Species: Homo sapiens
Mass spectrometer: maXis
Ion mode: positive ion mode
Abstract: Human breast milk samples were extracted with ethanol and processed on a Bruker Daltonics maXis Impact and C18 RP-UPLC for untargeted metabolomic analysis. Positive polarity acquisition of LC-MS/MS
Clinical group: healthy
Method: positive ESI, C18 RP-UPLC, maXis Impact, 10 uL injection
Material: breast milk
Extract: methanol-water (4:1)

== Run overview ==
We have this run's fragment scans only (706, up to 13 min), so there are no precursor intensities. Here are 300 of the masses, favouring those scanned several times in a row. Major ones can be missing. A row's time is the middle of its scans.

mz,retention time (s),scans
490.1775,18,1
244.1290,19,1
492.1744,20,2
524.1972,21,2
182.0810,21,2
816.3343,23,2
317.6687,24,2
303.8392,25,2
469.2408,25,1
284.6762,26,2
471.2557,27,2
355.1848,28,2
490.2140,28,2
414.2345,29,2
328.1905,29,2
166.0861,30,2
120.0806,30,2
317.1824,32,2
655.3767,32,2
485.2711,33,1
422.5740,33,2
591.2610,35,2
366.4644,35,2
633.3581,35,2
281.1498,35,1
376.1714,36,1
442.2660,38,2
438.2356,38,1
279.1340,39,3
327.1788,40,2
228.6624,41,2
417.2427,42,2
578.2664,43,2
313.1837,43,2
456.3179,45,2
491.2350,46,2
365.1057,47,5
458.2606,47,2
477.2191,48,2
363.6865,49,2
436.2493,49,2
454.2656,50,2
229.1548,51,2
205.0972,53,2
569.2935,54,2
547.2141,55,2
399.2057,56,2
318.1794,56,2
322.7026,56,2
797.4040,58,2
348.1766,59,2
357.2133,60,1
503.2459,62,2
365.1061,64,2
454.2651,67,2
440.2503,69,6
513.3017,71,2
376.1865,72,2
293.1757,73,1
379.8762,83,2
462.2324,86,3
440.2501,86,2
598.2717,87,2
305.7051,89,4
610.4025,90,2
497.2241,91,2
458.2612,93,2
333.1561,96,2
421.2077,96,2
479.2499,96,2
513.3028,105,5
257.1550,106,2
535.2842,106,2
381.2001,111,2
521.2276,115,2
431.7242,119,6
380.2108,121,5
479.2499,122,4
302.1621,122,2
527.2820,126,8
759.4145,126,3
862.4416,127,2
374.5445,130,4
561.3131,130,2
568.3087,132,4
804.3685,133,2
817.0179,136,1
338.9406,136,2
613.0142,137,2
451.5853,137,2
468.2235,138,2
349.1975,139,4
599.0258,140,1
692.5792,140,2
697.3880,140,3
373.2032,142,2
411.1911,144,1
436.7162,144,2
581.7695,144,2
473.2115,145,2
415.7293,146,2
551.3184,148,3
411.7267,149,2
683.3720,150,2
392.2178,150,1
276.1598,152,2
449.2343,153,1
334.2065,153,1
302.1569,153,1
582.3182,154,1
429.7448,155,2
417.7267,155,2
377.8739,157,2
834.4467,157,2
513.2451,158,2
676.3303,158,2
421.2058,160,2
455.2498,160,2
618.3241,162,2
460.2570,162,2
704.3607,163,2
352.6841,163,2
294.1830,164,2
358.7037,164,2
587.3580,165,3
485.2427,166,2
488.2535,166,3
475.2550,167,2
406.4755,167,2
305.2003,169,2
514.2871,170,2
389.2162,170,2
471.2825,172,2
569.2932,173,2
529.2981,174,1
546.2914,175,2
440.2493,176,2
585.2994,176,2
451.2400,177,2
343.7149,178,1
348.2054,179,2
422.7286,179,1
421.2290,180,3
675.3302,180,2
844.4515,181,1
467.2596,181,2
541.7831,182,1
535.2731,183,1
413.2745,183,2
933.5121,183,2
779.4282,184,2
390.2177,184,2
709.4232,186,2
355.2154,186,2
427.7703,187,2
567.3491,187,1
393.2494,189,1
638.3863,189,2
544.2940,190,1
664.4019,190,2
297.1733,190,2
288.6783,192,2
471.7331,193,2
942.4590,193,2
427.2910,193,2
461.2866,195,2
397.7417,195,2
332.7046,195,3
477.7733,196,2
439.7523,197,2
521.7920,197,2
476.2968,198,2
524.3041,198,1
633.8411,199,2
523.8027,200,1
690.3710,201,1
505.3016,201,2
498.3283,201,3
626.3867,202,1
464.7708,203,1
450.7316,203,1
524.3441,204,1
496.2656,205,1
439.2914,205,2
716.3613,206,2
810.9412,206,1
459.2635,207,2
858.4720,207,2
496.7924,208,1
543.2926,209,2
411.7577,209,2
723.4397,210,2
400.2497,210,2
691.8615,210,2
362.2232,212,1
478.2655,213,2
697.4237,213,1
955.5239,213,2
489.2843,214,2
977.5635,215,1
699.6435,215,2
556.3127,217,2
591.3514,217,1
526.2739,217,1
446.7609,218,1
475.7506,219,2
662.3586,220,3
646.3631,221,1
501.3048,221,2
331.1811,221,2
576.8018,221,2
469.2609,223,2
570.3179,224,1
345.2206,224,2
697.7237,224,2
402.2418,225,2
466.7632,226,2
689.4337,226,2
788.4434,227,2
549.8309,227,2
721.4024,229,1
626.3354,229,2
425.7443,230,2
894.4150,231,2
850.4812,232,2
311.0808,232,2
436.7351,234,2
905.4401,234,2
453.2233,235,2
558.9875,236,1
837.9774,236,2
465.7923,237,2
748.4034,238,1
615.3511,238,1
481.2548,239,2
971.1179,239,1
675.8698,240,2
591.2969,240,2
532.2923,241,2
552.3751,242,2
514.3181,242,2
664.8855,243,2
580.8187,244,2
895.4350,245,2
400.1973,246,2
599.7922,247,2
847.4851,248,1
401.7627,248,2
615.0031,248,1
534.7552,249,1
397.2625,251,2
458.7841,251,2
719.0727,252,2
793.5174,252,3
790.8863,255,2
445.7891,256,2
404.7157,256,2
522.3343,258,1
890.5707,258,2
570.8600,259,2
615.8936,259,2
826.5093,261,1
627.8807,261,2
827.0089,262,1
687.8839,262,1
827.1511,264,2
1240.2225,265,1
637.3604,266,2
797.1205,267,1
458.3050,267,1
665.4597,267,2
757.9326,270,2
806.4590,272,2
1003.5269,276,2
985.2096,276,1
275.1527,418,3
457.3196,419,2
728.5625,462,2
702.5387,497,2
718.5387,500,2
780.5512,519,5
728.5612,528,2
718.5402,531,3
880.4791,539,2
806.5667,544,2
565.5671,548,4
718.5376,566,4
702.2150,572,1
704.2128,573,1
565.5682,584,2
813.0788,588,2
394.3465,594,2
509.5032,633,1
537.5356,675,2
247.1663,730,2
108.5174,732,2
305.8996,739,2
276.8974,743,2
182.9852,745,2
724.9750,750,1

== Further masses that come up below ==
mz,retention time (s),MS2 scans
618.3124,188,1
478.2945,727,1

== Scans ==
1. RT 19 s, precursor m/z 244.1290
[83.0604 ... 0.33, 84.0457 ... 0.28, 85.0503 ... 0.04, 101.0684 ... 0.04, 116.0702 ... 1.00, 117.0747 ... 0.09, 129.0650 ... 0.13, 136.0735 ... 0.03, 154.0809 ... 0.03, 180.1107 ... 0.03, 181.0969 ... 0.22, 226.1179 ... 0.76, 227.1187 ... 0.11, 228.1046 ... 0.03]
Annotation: Tentatively glutaminylproline, NC(=O)CCC(N)C(=O)N1CCCC1C(=O)O or a related isomer (C10H17N3O4, [M+H]+).
Assigned peaks:
  83.0604 C4H7N2+ (C6H11NO4 lost)
  116.0702 C5H10NO2+ (C5H8N2O2 lost)
  129.0650 C5H9N2O2+ (C5H9NO2 lost)
  181.0969 C9H13N2O2+ (CH5NO2 lost)

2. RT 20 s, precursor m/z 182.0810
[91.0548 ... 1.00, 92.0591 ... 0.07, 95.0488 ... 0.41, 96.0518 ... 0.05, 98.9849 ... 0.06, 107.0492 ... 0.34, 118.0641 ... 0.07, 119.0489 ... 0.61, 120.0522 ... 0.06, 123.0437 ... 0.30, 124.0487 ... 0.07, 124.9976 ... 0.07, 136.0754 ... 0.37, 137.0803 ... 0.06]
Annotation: Putatively Tyrosine (C9H11NO3, [M+H]+): NC(Cc1ccc(O)cc1)C(=O)O.
Assigned peaks:
  91.0548 C7H7+ benzyl/tropylium
  95.0488 C6H7O+ (*c1ccc(O)cc1)
  107.0492 C7H7O+ hydroxybenzyl
  119.0489 C8H7O+ (CH5NO2 lost)
  123.0437 C7H7O2+ (C2H5NO lost)
  136.0754 C8H10NO+ tyrosine immonium

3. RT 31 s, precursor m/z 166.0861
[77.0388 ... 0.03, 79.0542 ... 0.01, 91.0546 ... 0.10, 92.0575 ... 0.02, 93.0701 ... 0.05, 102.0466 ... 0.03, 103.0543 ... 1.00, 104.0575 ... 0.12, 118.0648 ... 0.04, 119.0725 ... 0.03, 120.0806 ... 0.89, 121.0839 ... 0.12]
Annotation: C9H11NO2, seen as [M+H]+. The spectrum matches Phenylalanine, NC(Cc1ccccc1)C(=O)O (MSI level 2).
Assigned peaks:
  79.0542 C6H7+ (*c1ccccc1)
  91.0546 C7H7+ benzyl/tropylium
  93.0701 C7H9+ (*Cc1ccccc1)
  103.0543 C8H7+ (CH5NO2 lost)
  120.0806 C8H10N+ phenylalanine immonium

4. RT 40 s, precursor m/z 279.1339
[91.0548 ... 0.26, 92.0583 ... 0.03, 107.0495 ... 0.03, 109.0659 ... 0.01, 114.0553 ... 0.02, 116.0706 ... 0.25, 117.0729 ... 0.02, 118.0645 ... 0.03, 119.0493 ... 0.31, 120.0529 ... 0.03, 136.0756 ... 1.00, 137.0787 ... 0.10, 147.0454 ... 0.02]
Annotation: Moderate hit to tyrosyl-proline, NC(Cc1ccc(O)cc1)C(=O)N1CCCC1C(=O)O; C14H18N2O4 as [M+H]+. The formula is firmer than the structure.
Assigned peaks:
  91.0548 C7H7+ (C7H12N2O4 lost)
  114.0553 C5H8NO2+ (C9H11NO2 lost)
  116.0706 C5H10NO2+ (C9H9NO2 lost)
  118.0645 C8H8N+ (C6H11NO4 lost)
  119.0493 C8H7O+ (C6H12N2O3 lost)
  136.0756 C8H10NO+ (C6H9NO3 lost)

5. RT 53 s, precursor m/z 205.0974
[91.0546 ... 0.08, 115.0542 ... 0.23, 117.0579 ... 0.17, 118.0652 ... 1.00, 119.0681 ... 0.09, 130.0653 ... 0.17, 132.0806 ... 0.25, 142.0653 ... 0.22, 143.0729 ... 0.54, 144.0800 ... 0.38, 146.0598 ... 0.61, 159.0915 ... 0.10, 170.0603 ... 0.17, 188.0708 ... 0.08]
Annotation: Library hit: Tryptophan; C11H12N2O2; [M+H]+; c1(CC(N)C(=O)O)c[nH]c2ccccc12.
Assigned peaks:
  91.0546 C7H7+ (C4H6N2O2 lost)
  115.0542 C9H7+ (C2H6N2O2 lost)
  117.0579 C8H7N+•
  118.0652 C8H8N+ (*c1c[nH]c2ccccc12)
  130.0653 C9H8N+ indolylmethyl (quinolinium)
  132.0806 C9H10N+ (*Cc1c[nH]c2ccccc12)
  142.0653 C10H8N+ (CH5NO2 lost)
  143.0729 C10H9N+•
  144.0800 C10H10N+ (CH3NO2 lost)
  146.0598 C9H8NO+ (C2H5NO lost)
  159.0915 C10H11N2+ tryptophan immonium
  170.0603 C11H8NO+ (H2O + NH3 lost)
  188.0708 C11H10NO2+ (NH3 lost)

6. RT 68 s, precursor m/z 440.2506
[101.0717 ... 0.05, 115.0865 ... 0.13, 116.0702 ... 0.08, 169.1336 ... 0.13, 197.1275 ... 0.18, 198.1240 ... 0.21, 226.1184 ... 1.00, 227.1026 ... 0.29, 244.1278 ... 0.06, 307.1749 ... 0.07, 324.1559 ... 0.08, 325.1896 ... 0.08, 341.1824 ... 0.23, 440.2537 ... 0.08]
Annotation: Ion C20H34N5O6+, likely [M+H]+ of C20H33N5O6; structure open. Likely class: Carboxylic acids and derivatives.
Assigned peaks:
  101.0717 C4H9N2O+
  115.0865 C5H11N2O+
  116.0702 C5H10NO2+
  169.1336 C9H17N2O+
  197.1275 C10H17N2O2+
  198.1240 C9H16N3O2+
  227.1026 C10H15N2O4+
  244.1278 C10H18N3O4+ (C10H16N2O2 lost)
  307.1749 C15H23N4O3+ (C5H11NO3 lost)
  324.1559 C15H22N3O5+ (C5H12N2O lost)
  341.1824 C15H25N4O5+ (C5H9NO lost)
  440.2537 C20H34N5O6+ precursor
Possible structures for C20H33N5O6 [M+H]+ (probability):
  CC(C)C(N)C(=O)N1CCCC1C(=O)NC(CCC(N)=O)C(=O)N1CCCC1C(=O)O (in silico): 0.22
  not listed: 0.78

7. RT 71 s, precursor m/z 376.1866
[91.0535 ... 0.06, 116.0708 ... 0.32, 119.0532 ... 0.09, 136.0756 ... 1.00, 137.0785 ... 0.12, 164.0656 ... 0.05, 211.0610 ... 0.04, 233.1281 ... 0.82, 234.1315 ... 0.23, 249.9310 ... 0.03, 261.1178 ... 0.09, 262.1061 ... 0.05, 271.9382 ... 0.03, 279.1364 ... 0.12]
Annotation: Tentatively Pro-Tyr-Pro, O=C(NC(Cc1ccc(O)cc1)C(=O)N1CCCC1C(=O)O)C1CCCN1 or a related isomer (C19H25N3O5, [M+H]+).
Assigned peaks:
  91.0535 C7H7+
  116.0708 C5H10NO2+
  136.0756 C8H10NO+
  164.0656 C4H10N3O4+
  233.1281 C13H17N2O2+ (C6H9NO3 lost)
  262.1061 C14H16NO4+ (C5H10N2O lost)
  279.1364 C17H17N3O+•

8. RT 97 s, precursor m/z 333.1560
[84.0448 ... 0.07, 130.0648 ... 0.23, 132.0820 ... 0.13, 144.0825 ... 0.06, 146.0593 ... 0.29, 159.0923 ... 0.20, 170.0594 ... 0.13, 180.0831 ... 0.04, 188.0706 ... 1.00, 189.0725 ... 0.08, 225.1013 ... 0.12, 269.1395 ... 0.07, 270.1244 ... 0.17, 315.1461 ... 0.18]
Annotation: Tentatively Glutaminyl-tryptophan, NC(=O)CCC(N)C(=O)NC(Cc1c[nH]c2ccccc12)C(=O)O or a related isomer (C16H20N4O4, [M+H]+).
Assigned peaks:
  84.0448 C4H6NO+
  130.0648 C9H8N+
  146.0593 C9H8NO+ (C7H13N3O3 lost)
  159.0923 C10H11N2+ (C6H10N2O4 lost)
  170.0594 C11H8NO+ (C5H13N3O3 lost)
  188.0706 C11H10NO2+ (C5H11N3O2 lost)
  225.1013 C14H13N2O+ (C2H8N2O3 lost)
  269.1395 C15H17N4O+ (CH2O2 + H2O lost)
  270.1244 C15H16N3O2+ (CH5NO2 lost)
  315.1461 C16H19N4O3+ (H2O lost)

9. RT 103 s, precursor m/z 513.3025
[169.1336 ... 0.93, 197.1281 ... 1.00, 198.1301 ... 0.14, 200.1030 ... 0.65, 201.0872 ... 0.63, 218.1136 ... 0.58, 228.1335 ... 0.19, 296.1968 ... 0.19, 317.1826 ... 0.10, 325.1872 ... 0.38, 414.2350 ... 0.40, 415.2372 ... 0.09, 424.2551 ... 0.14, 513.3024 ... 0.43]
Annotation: Ion C23H41N6O7+, likely [M+H]+ of C23H40N6O7; structure open.
Assigned peaks:
  169.1336 C9H17N2O+
  197.1281 C10H17N2O2+
  200.1030 C8H14N3O3+
  201.0872 C8H13N2O4+
  218.1136 C8H16N3O4+
  228.1335 C10H18N3O3+
  296.1968 C15H26N3O3+
  317.1826 C13H25N4O5+ (C10H16N2O2 lost)
  325.1872 C15H25N4O4+ (C8H16N2O3 lost)
  414.2350 C18H32N5O6+ (C5H9NO lost)
  424.2551 C20H34N5O5+ (C3H7NO2 lost)
  513.3024 C23H41N6O7+ precursor
Possible structures for C23H40N6O7 [M+H]+ (probability):
  CC(NC(=O)C(CCC(N)=O)NC(=O)C(NC(=O)C1CCCN1C(=O)C(N)C(C)C)C(C)C)C(=O)O (in silico): 0.21
  not listed: 0.79

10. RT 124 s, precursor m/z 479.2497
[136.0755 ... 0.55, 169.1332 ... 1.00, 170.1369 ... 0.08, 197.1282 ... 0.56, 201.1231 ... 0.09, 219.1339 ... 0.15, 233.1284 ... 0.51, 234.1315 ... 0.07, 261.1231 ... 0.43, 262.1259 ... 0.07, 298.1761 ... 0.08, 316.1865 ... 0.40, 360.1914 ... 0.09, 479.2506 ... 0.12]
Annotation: Ion C23H35N4O7+, likely [M+H]+ of C23H34N4O7; structure open.
Assigned peaks:
  136.0755 C8H10NO+
  169.1332 C9H17N2O+
  197.1282 C10H17N2O2+
  201.1231 C9H17N2O3+
  219.1339 C9H19N2O4+
  233.1284 C13H17N2O2+
  261.1231 C14H17N2O3+
  298.1761 C14H24N3O4+ (C9H11NO3 lost)
  316.1865 C14H26N3O5+ (C9H9NO2 lost)
  360.1914 C19H26N3O4+ (C4H9NO3 lost)
  479.2506 C23H35N4O7+ precursor
Possible structures for C23H34N4O7 [M+H]+ (probability):
  CC(C)C(NC(=O)C1CCCN1C(=O)C(N)Cc1ccc(O)cc1)C(=O)NC(C(=O)O)C(C)O (in silico): 0.21
  not listed: 0.79

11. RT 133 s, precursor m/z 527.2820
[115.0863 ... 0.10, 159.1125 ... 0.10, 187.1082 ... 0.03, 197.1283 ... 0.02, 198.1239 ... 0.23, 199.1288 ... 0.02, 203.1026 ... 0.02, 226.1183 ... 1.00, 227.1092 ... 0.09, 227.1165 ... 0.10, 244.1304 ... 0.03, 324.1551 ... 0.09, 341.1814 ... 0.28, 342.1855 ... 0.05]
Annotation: Ion C23H39N6O8+, likely [M+H]+ of C23H38N6O8; structure open.
Assigned peaks:
  115.0863 C5H11N2O+
  159.1125 C7H15N2O2+
  198.1239 C9H16N3O2+
  227.1165 C12H13N5+•
  324.1551 C15H22N3O5+
  341.1814 C15H25N4O5+ (C8H14N2O3 lost)
Possible structures for C23H38N6O8 [M+H]+ (probability):
  CC(C)C(NC(=O)C(N)CO)C(=O)N1CCCC1C(=O)NC(CCC(N)=O)C(=O)N1CCCC1C(=O)O (in silico): 0.16
  not listed: 0.84

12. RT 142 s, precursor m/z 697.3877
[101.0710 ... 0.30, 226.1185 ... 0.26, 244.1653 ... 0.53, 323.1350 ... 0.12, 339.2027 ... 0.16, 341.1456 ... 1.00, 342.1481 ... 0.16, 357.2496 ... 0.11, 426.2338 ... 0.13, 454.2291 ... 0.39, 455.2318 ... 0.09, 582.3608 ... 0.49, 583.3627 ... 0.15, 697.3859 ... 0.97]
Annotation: Ion C31H53N8O10+, likely [M+H]+ of C31H52N8O10; structure open.
Assigned peaks:
  101.0710 C4H9N2O+
  244.1653 C11H22N3O3+
  454.2291 C20H32N5O7+
  582.3608 C27H48N7O7+ (C4H5NO3 lost)
  697.3859 C31H53N8O10+ precursor

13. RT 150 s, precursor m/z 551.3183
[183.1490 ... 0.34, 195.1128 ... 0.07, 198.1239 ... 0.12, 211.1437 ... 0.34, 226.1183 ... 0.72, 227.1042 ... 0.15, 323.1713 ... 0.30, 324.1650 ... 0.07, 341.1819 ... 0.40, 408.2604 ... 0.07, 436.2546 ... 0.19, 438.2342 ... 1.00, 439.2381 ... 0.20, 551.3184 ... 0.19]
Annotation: Ion C26H43N6O7+, likely [M+H]+ of C26H42N6O7; structure open.
Assigned peaks:
  183.1490 C10H19N2O+
  195.1128 C10H15N2O2+
  198.1239 C9H16N3O2+
  211.1437 C11H19N2O2+
  227.1042 C11H11N6+
  323.1713 C15H23N4O4+
  324.1650 C14H22N5O4+
  341.1819 C15H25N4O5+
  408.2604 C20H34N5O4+ (C6H9NO3 lost)
  436.2546 C21H34N5O5+ (C5H9NO2 lost)
  438.2342 C20H32N5O6+ (C6H11NO lost)
  551.3184 C26H43N6O7+ precursor
Possible structures for C26H42N6O7 [M+H]+ (probability):
  CCC(C)C(N)C(=O)N1CCCC1C(=O)N1CCCC1C(=O)NC(CCC(N)=O)C(=O)N1CCCC1C(=O)O (in silico): 0.08
  CC(C)CC(N)C(=O)N1CCCC1C(=O)N1CCCC1C(=O)NC(CCC(N)=O)C(=O)N1CCCC1C(=O)O (in silico): 0.04
  not listed: 0.88

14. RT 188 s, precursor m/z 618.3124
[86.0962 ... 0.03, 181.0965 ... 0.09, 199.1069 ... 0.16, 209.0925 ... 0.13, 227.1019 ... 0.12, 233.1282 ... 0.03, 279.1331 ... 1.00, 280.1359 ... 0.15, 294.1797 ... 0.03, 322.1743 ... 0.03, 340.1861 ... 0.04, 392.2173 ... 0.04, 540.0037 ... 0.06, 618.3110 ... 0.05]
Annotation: Tentatively CC(C)CC(NC(=O)C(CCC(=O)O)NC(=O)C1CCCN1)C(=O)N1CCCC1C(=O)NC(Cc1ccc(O)cc1)C(=O)O or a related isomer (C30H43N5O9, [M+H]+).
Assigned peaks:
  181.0965 C9H13N2O2+
  199.1069 C9H15N2O3+
  209.0925 C10H13N2O3+
  227.1019 C10H15N2O4+
  279.1331 C14H19N2O4+
  340.1861 C16H26N3O5+
  392.2173 C20H30N3O5+
  618.3110 C30H44N5O9+ precursor
Possible structures for C30H43N5O9 [M+H]+ (probability):
  CC(C)CC(NC(=O)C(CCC(=O)O)NC(=O)C1CCCN1)C(=O)N1CCCC1C(=O)NC(Cc1ccc(O)cc1)C(=O)O: 0.08
  CC(C)CC(NC(=O)C1CCCN1C(=O)C(N)CCC(=O)O)C(=O)N1CCCC1C(=O)NC(Cc1ccc(O)cc1)C(=O)O (in silico): 0.05
  CCC(C)C(NC(=O)C1CCCN1C(=O)C(N)CCC(=O)O)C(=O)N1CCCC1C(=O)NC(Cc1ccc(O)cc1)C(=O)O (in silico): 0.04
  not listed: 0.83

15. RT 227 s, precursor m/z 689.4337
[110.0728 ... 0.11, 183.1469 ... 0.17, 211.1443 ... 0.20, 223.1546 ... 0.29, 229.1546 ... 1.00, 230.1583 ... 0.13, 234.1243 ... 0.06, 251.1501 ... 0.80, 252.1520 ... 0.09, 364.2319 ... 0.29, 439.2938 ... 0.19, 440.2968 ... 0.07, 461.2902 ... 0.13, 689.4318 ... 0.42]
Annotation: Tentatively CC(C)CC(N)C(=O)NC(Cc1cnc[nH]1)C(=O)NC(CC(C)C)C(=O)N1CCCC1C(=O)NC(CC(C)C)C(=O)N1CCCC1C(=O)O or a related isomer (C34H56N8O7, [M+H]+).
Assigned peaks:
  211.1443 C11H19N2O2+
  229.1546 C11H21N2O3+
  234.1243 C12H16N3O2+
  461.2902 C27H41O6+
  689.4318 C34H57N8O7+ precursor
Possible structures for C34H56N8O7 [M+H]+ (probability):
  CC(C)CC(N)C(=O)NC(Cc1cnc[nH]1)C(=O)NC(CC(C)C)C(=O)N1CCCC1C(=O)NC(CC(C)C)C(=O)N1CCCC1C(=O)O: 0.37
  not listed: 0.63

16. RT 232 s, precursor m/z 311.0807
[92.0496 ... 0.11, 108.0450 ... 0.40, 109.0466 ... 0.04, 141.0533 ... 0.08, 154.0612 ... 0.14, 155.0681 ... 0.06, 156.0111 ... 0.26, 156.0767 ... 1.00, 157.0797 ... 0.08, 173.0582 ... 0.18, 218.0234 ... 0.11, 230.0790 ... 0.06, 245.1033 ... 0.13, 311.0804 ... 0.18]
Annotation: Likely Sulfadimethoxine, COc1cc(NS(=O)(=O)c2ccc(N)cc2)nc(OC)n1 (C12H14N4O4S, [M+H]+).
Assigned peaks:
  92.0496 C6H6N+ (*c1ccc(N)cc1)
  108.0450 C6H6NO+
  154.0612 C6H8N3O2+ (*Nc1cc(OC)nc(OC)n1)
  156.0111 C6H6NO2S+ (*S(=O)(=O)c1ccc(N)cc1)
  156.0767 C6H10N3O2+ (*Nc1cc(OC)nc(OC)n1)
  173.0582 C9H7N3O+•
  218.0234 C6H8N3O4S+ (*S(=O)(=O)Nc1cc(OC)nc(OC)n1)
  245.1033 C12H13N4O2+ (H2O2S lost)
  311.0804 C12H15N4O4S+ precursor
Possible structures for C12H14N4O4S [M+H]+ (probability):
  Sulfadimethoxine, COc1cc(NS(=O)(=O)c2ccc(N)cc2)nc(OC)n1: 0.78
  sulphamoprine, COc1cc(OC)nc(NS(=O)(=O)c2ccc(N)cc2)n1: 0.09
  Sulfadoxine, COc1ncnc(NS(=O)(=O)c2ccc(N)cc2)c1OC: 0.05
  not listed: 0.08

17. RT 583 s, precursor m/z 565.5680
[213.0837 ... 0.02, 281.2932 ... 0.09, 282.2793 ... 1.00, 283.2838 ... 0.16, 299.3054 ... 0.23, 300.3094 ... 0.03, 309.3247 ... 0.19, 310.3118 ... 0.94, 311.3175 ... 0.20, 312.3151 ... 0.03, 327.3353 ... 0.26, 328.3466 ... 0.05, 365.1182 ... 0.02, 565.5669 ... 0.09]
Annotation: [M+H]+ of C36H72N2O2; probably N-[2-(hexadecanoylamino)ethyl]octadecanamide, CCCCCCCCCCCCCCCCCC(=O)NCCNC(=O)CCCCCCCCCCCCCCC or a near isomer. Likely class: Fatty Acyls.
Assigned peaks:
  282.2793 C18H36NO+
  299.3054 C18H39N2O+
  309.3247 C20H41N2+
  310.3118 C20H40NO+
  327.3353 C20H43N2O+
  565.5669 C36H73N2O2+ precursor

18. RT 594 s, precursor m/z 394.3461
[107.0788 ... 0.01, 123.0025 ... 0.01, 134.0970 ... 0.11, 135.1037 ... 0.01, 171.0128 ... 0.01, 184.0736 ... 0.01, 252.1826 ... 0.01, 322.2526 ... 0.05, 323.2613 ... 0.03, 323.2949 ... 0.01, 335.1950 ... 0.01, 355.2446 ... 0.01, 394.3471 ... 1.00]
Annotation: Tentatively DODPA, CC(C)(C)CC(C)(C)c1ccc(Nc2ccc(C(C)(C)CC(C)(C)C)cc2)cc1 (C28H43N, [M+H]+).
Assigned peaks:
  134.0970 C9H12N+
  322.2526 C23H32N+ (C5H12 lost)
  323.2613 C23H33N+•
  394.3471 C28H44N+ precursor
Possible structures for C28H43N [M+H]+ (probability):
  DODPA, CC(C)(C)CC(C)(C)c1ccc(Nc2ccc(C(C)(C)CC(C)(C)C)cc2)cc1: 0.68
  CCCCCC(C)(C)c1ccc(Nc2ccc(C(C)(C)CCCCC)cc2)cc1: 0.12
  CCC(C)(C)C(C)(C)c1ccc(Nc2ccc(C(C)(C)C(C)(C)CC)cc2)cc1: 0.04
  not listed: 0.16

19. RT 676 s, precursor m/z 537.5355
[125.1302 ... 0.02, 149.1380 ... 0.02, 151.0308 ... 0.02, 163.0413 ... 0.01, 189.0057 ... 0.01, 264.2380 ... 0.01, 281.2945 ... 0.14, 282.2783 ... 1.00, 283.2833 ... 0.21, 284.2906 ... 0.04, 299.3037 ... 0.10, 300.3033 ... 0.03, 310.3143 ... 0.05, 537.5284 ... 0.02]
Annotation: Tentatively N-[2-(hexadecanoylamino)ethyl]hexadecanamide, CCCCCCCCCCCCCCCC(=O)NCCNC(=O)CCCCCCCCCCCCCCC or a related isomer (C34H68N2O2, [M+H]+). A better scan would help confirm this.
Assigned peaks:
  281.2945 C18H37N2+
  282.2783 C18H36NO+

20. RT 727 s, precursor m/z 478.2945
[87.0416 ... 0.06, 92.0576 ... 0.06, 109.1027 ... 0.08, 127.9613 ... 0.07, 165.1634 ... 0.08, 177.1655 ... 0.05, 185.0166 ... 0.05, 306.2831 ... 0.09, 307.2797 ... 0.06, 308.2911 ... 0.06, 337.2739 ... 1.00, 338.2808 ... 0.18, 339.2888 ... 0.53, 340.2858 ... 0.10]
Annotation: LPE 18:2, C23H44NO7P, [M+H]+; lysophosphatidylethanolamine by its class-specific fragments. The chain is known only by its carbons and double bonds.
Assigned peaks:
  165.1634 C12H21+
  337.2739 C21H37O3+ (C2H8NO4P lost)
  338.2808 C17H41NO3P+ (C6H4O4 lost)
  339.2888 C21H39O3+ (C2H6NO4P lost)
  340.2858 C20H38NO3+ (C3H7O4P lost)

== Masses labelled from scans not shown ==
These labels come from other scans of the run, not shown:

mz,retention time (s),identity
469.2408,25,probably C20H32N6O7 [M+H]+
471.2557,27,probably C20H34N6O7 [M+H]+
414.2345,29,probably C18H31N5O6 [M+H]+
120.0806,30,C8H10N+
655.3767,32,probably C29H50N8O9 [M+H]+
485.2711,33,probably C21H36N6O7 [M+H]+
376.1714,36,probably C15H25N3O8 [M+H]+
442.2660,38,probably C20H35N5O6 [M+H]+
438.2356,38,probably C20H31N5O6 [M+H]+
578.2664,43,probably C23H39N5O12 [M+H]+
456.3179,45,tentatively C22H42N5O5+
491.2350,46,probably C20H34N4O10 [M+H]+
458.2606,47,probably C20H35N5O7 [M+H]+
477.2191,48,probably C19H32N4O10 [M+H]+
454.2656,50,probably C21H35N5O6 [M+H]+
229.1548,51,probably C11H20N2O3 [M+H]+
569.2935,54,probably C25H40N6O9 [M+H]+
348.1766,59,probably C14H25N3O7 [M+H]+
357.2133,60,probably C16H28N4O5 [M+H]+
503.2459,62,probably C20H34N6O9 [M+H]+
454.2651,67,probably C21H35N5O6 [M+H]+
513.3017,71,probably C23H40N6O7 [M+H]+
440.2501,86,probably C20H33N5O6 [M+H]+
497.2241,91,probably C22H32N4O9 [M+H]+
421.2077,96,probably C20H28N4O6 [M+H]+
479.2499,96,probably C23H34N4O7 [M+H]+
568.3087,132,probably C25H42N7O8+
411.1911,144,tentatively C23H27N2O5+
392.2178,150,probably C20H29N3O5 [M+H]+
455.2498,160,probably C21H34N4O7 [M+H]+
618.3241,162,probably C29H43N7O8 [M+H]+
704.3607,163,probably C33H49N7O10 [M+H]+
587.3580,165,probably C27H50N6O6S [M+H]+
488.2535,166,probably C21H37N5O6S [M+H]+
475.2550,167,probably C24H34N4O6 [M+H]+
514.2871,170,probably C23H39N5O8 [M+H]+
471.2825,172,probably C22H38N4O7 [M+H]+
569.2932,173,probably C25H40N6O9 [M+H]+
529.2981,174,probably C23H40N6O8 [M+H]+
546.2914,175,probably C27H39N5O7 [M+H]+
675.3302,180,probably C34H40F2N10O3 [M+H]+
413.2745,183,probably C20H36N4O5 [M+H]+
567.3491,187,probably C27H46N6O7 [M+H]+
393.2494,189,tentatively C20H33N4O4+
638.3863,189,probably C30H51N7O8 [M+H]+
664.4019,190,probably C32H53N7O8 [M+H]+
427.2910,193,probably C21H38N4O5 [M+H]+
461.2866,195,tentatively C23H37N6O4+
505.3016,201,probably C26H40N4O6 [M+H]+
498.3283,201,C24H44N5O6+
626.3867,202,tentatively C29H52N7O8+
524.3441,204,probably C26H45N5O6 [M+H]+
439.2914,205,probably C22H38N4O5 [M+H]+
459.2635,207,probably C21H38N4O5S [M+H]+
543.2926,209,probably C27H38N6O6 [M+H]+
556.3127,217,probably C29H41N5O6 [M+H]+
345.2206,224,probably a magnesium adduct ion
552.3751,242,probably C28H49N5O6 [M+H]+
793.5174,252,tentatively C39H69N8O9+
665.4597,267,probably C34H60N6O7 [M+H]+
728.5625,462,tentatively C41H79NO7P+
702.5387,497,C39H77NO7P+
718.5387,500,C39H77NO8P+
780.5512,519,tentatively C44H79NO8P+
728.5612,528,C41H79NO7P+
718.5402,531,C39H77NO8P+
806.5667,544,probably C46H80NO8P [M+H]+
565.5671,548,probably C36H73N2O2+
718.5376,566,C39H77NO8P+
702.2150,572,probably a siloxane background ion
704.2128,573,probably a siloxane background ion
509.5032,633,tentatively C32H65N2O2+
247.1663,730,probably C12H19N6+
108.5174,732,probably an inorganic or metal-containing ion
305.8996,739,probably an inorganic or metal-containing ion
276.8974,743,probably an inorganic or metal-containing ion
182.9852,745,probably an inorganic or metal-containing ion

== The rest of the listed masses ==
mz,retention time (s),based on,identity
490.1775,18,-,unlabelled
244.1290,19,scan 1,"tentatively glutaminylproline or an isomer, C10H17N3O4 [M+H]+"
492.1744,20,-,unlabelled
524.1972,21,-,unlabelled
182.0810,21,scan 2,"putatively Tyrosine, C9H11NO3 [M+H]+"
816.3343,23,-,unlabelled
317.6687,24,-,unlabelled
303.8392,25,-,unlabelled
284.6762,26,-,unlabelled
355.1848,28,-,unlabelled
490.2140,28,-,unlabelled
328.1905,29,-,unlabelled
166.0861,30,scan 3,"putatively Phenylalanine, C9H11NO2 [M+H]+"
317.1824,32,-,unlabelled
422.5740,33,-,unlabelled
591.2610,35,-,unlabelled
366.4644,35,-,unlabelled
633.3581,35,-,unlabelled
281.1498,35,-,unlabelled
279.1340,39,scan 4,"tentatively tyrosyl-proline or an isomer, C14H18N2O4 [M+H]+"
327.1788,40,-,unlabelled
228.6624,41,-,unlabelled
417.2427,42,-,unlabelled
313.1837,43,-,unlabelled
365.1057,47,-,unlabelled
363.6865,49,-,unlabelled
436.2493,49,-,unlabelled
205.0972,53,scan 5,"putatively Tryptophan, C11H12N2O2 [M+H]+"
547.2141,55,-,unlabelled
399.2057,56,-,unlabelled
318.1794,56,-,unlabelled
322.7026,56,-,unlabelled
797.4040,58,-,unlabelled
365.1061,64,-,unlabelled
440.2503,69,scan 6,probably C20H33N5O6 [M+H]+
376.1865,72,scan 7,"tentatively Pro-Tyr-Pro or an isomer, C19H25N3O5 [M+H]+"
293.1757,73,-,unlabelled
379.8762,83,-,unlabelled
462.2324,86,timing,probably [M+Na]+ of the molecule that gives 440.2501 (C20H33N5O6)
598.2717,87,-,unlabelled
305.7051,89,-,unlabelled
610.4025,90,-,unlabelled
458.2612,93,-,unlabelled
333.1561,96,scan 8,"tentatively Glutaminyl-tryptophan or an isomer, C16H20N4O4 [M+H]+"
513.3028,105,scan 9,probably C23H40N6O7 [M+H]+
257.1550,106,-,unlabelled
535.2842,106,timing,probably [M+Na]+ of the molecule that gives 513.3028 (C23H40N6O7)
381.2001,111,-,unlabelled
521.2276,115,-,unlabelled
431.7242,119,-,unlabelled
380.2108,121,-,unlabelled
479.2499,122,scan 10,probably C23H34N4O7 [M+H]+
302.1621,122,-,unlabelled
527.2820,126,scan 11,probably C23H38N6O8 [M+H]+
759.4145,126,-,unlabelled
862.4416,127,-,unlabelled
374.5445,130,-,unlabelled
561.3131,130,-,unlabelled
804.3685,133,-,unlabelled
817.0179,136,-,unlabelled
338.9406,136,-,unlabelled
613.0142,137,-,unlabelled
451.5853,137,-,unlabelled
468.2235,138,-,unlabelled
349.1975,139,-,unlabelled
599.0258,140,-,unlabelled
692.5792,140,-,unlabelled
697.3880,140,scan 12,probably C31H52N8O10 [M+H]+
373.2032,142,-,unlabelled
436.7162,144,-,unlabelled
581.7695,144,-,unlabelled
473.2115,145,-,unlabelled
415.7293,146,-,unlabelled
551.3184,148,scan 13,probably C26H42N6O7 [M+H]+
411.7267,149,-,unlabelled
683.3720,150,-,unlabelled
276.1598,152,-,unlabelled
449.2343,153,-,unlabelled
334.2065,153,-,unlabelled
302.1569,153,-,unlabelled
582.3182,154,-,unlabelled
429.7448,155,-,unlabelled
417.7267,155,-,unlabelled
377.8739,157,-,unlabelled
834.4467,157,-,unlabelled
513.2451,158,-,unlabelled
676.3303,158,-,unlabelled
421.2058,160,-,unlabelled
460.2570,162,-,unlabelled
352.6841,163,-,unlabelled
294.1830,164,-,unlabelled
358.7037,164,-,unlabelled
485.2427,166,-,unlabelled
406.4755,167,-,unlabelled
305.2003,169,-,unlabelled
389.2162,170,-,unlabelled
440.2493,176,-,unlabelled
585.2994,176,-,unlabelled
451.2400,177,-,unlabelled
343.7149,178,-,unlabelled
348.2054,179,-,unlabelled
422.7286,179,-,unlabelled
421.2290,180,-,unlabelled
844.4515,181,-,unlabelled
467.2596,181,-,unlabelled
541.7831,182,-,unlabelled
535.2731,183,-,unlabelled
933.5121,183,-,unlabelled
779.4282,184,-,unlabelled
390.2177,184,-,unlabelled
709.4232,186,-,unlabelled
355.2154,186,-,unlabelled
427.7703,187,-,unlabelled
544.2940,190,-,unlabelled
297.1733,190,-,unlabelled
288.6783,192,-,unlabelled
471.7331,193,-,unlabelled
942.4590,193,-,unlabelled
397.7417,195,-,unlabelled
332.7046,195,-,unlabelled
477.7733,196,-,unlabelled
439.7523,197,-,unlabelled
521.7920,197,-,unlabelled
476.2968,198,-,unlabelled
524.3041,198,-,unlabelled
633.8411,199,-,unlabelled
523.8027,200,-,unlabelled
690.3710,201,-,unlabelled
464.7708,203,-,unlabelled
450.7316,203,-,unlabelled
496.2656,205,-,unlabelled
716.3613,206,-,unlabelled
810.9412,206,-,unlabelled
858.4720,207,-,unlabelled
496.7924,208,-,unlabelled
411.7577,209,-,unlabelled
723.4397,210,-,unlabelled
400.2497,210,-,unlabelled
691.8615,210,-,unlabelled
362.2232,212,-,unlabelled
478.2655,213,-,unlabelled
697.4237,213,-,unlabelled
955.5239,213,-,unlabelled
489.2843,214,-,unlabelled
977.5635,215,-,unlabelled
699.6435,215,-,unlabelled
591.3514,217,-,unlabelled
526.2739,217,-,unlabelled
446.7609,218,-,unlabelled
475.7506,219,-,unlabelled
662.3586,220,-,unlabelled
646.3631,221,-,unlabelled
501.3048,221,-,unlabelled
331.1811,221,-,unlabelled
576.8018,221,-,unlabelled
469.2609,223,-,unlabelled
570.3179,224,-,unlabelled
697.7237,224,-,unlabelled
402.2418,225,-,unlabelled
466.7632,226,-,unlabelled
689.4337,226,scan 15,"tentatively CC(C)CC(N)C(=O)NC(Cc1cnc[nH]1)C(=O)NC(CC(C)C)C(=O)N1CCCC1C(=O)NC(CC(C)C)C(=O)N1CCCC1C(=O)O or an isomer, C34H56N8O7 [M+H]+"
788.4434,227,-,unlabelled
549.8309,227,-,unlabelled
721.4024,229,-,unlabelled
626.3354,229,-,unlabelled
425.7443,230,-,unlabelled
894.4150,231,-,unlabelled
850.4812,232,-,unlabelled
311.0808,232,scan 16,"likely Sulfadimethoxine, C12H14N4O4S [M+H]+, often an added standard"
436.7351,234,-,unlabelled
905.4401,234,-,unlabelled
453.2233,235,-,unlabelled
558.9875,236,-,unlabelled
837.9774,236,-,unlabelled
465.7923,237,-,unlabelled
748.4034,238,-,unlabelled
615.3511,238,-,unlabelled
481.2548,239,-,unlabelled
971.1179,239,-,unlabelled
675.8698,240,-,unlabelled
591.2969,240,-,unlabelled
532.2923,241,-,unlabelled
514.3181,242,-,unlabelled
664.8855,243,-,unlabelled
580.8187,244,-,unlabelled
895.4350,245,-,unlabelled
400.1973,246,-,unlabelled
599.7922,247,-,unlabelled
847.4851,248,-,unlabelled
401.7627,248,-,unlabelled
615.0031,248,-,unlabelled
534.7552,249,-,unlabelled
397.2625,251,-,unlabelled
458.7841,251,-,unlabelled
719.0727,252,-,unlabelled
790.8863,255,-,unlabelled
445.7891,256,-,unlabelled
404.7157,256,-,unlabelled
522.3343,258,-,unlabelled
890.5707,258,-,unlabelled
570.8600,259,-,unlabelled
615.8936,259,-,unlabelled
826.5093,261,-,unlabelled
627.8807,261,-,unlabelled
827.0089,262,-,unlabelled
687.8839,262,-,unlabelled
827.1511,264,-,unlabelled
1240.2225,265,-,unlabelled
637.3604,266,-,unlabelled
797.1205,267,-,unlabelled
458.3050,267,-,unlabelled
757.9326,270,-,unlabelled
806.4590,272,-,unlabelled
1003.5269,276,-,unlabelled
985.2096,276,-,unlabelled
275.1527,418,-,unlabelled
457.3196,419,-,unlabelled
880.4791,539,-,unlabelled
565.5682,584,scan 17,"likely N-[2-(hexadecanoylamino)ethyl]octadecanamide or an isomer, C36H72N2O2 [M+H]+, usually a lab contaminant"
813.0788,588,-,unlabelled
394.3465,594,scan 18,"tentatively DODPA, C28H43N [M+H]+, usually a lab contaminant"
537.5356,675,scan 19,"tentatively N-[2-(hexadecanoylamino)ethyl]hexadecanamide or an isomer, C34H68N2O2 [M+H]+, usually a lab contaminant"
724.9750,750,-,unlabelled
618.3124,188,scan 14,"tentatively CC(C)CC(NC(=O)C(CCC(=O)O)NC(=O)C1CCCN1)C(=O)N1CCCC1C(=O)NC(Cc1ccc(O)cc1)C(=O)O or an isomer, C30H43N5O9 [M+H]+"
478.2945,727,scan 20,"LPE 18:2, C23H44NO7P [M+H]+"

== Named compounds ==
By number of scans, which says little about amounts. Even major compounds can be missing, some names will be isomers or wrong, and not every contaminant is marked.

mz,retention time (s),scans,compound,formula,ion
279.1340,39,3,tentatively tyrosyl-proline or an isomer,C14H18N2O4,[M+H]+
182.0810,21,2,putatively Tyrosine,C9H11NO3,[M+H]+
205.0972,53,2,putatively Tryptophan,C11H12N2O2,[M+H]+
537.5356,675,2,"tentatively N-[2-(hexadecanoylamino)ethyl]hexadecanamide or an isomer, usually a lab contaminant",C34H68N2O2,[M+H]+
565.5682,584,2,"likely N-[2-(hexadecanoylamino)ethyl]octadecanamide or an isomer, usually a lab contaminant",C36H72N2O2,[M+H]+
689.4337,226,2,tentatively CC(C)CC(N)C(=O)NC(Cc1cnc[nH]1)C(=O)NC(CC(C)C)C(=O)N1CCCC1C(=O)NC(CC(C)C)C(=O)N1CCCC1C(=O)O or an isomer,C34H56N8O7,[M+H]+
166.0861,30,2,putatively Phenylalanine,C9H11NO2,[M+H]+
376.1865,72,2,tentatively Pro-Tyr-Pro or an isomer,C19H25N3O5,[M+H]+
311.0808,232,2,"likely Sulfadimethoxine, often an added standard",C12H14N4O4S,[M+H]+
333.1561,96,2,tentatively Glutaminyl-tryptophan or an isomer,C16H20N4O4,[M+H]+
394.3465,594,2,"tentatively DODPA, usually a lab contaminant",C28H43N,[M+H]+
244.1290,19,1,tentatively glutaminylproline or an isomer,C10H17N3O4,[M+H]+
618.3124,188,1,tentatively CC(C)CC(NC(=O)C(CCC(=O)O)NC(=O)C1CCCN1)C(=O)N1CCCC1C(=O)NC(Cc1ccc(O)cc1)C(=O)O or an isomer,C30H43N5O9,[M+H]+
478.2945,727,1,LPE 18:2,C23H44NO7P,[M+H]+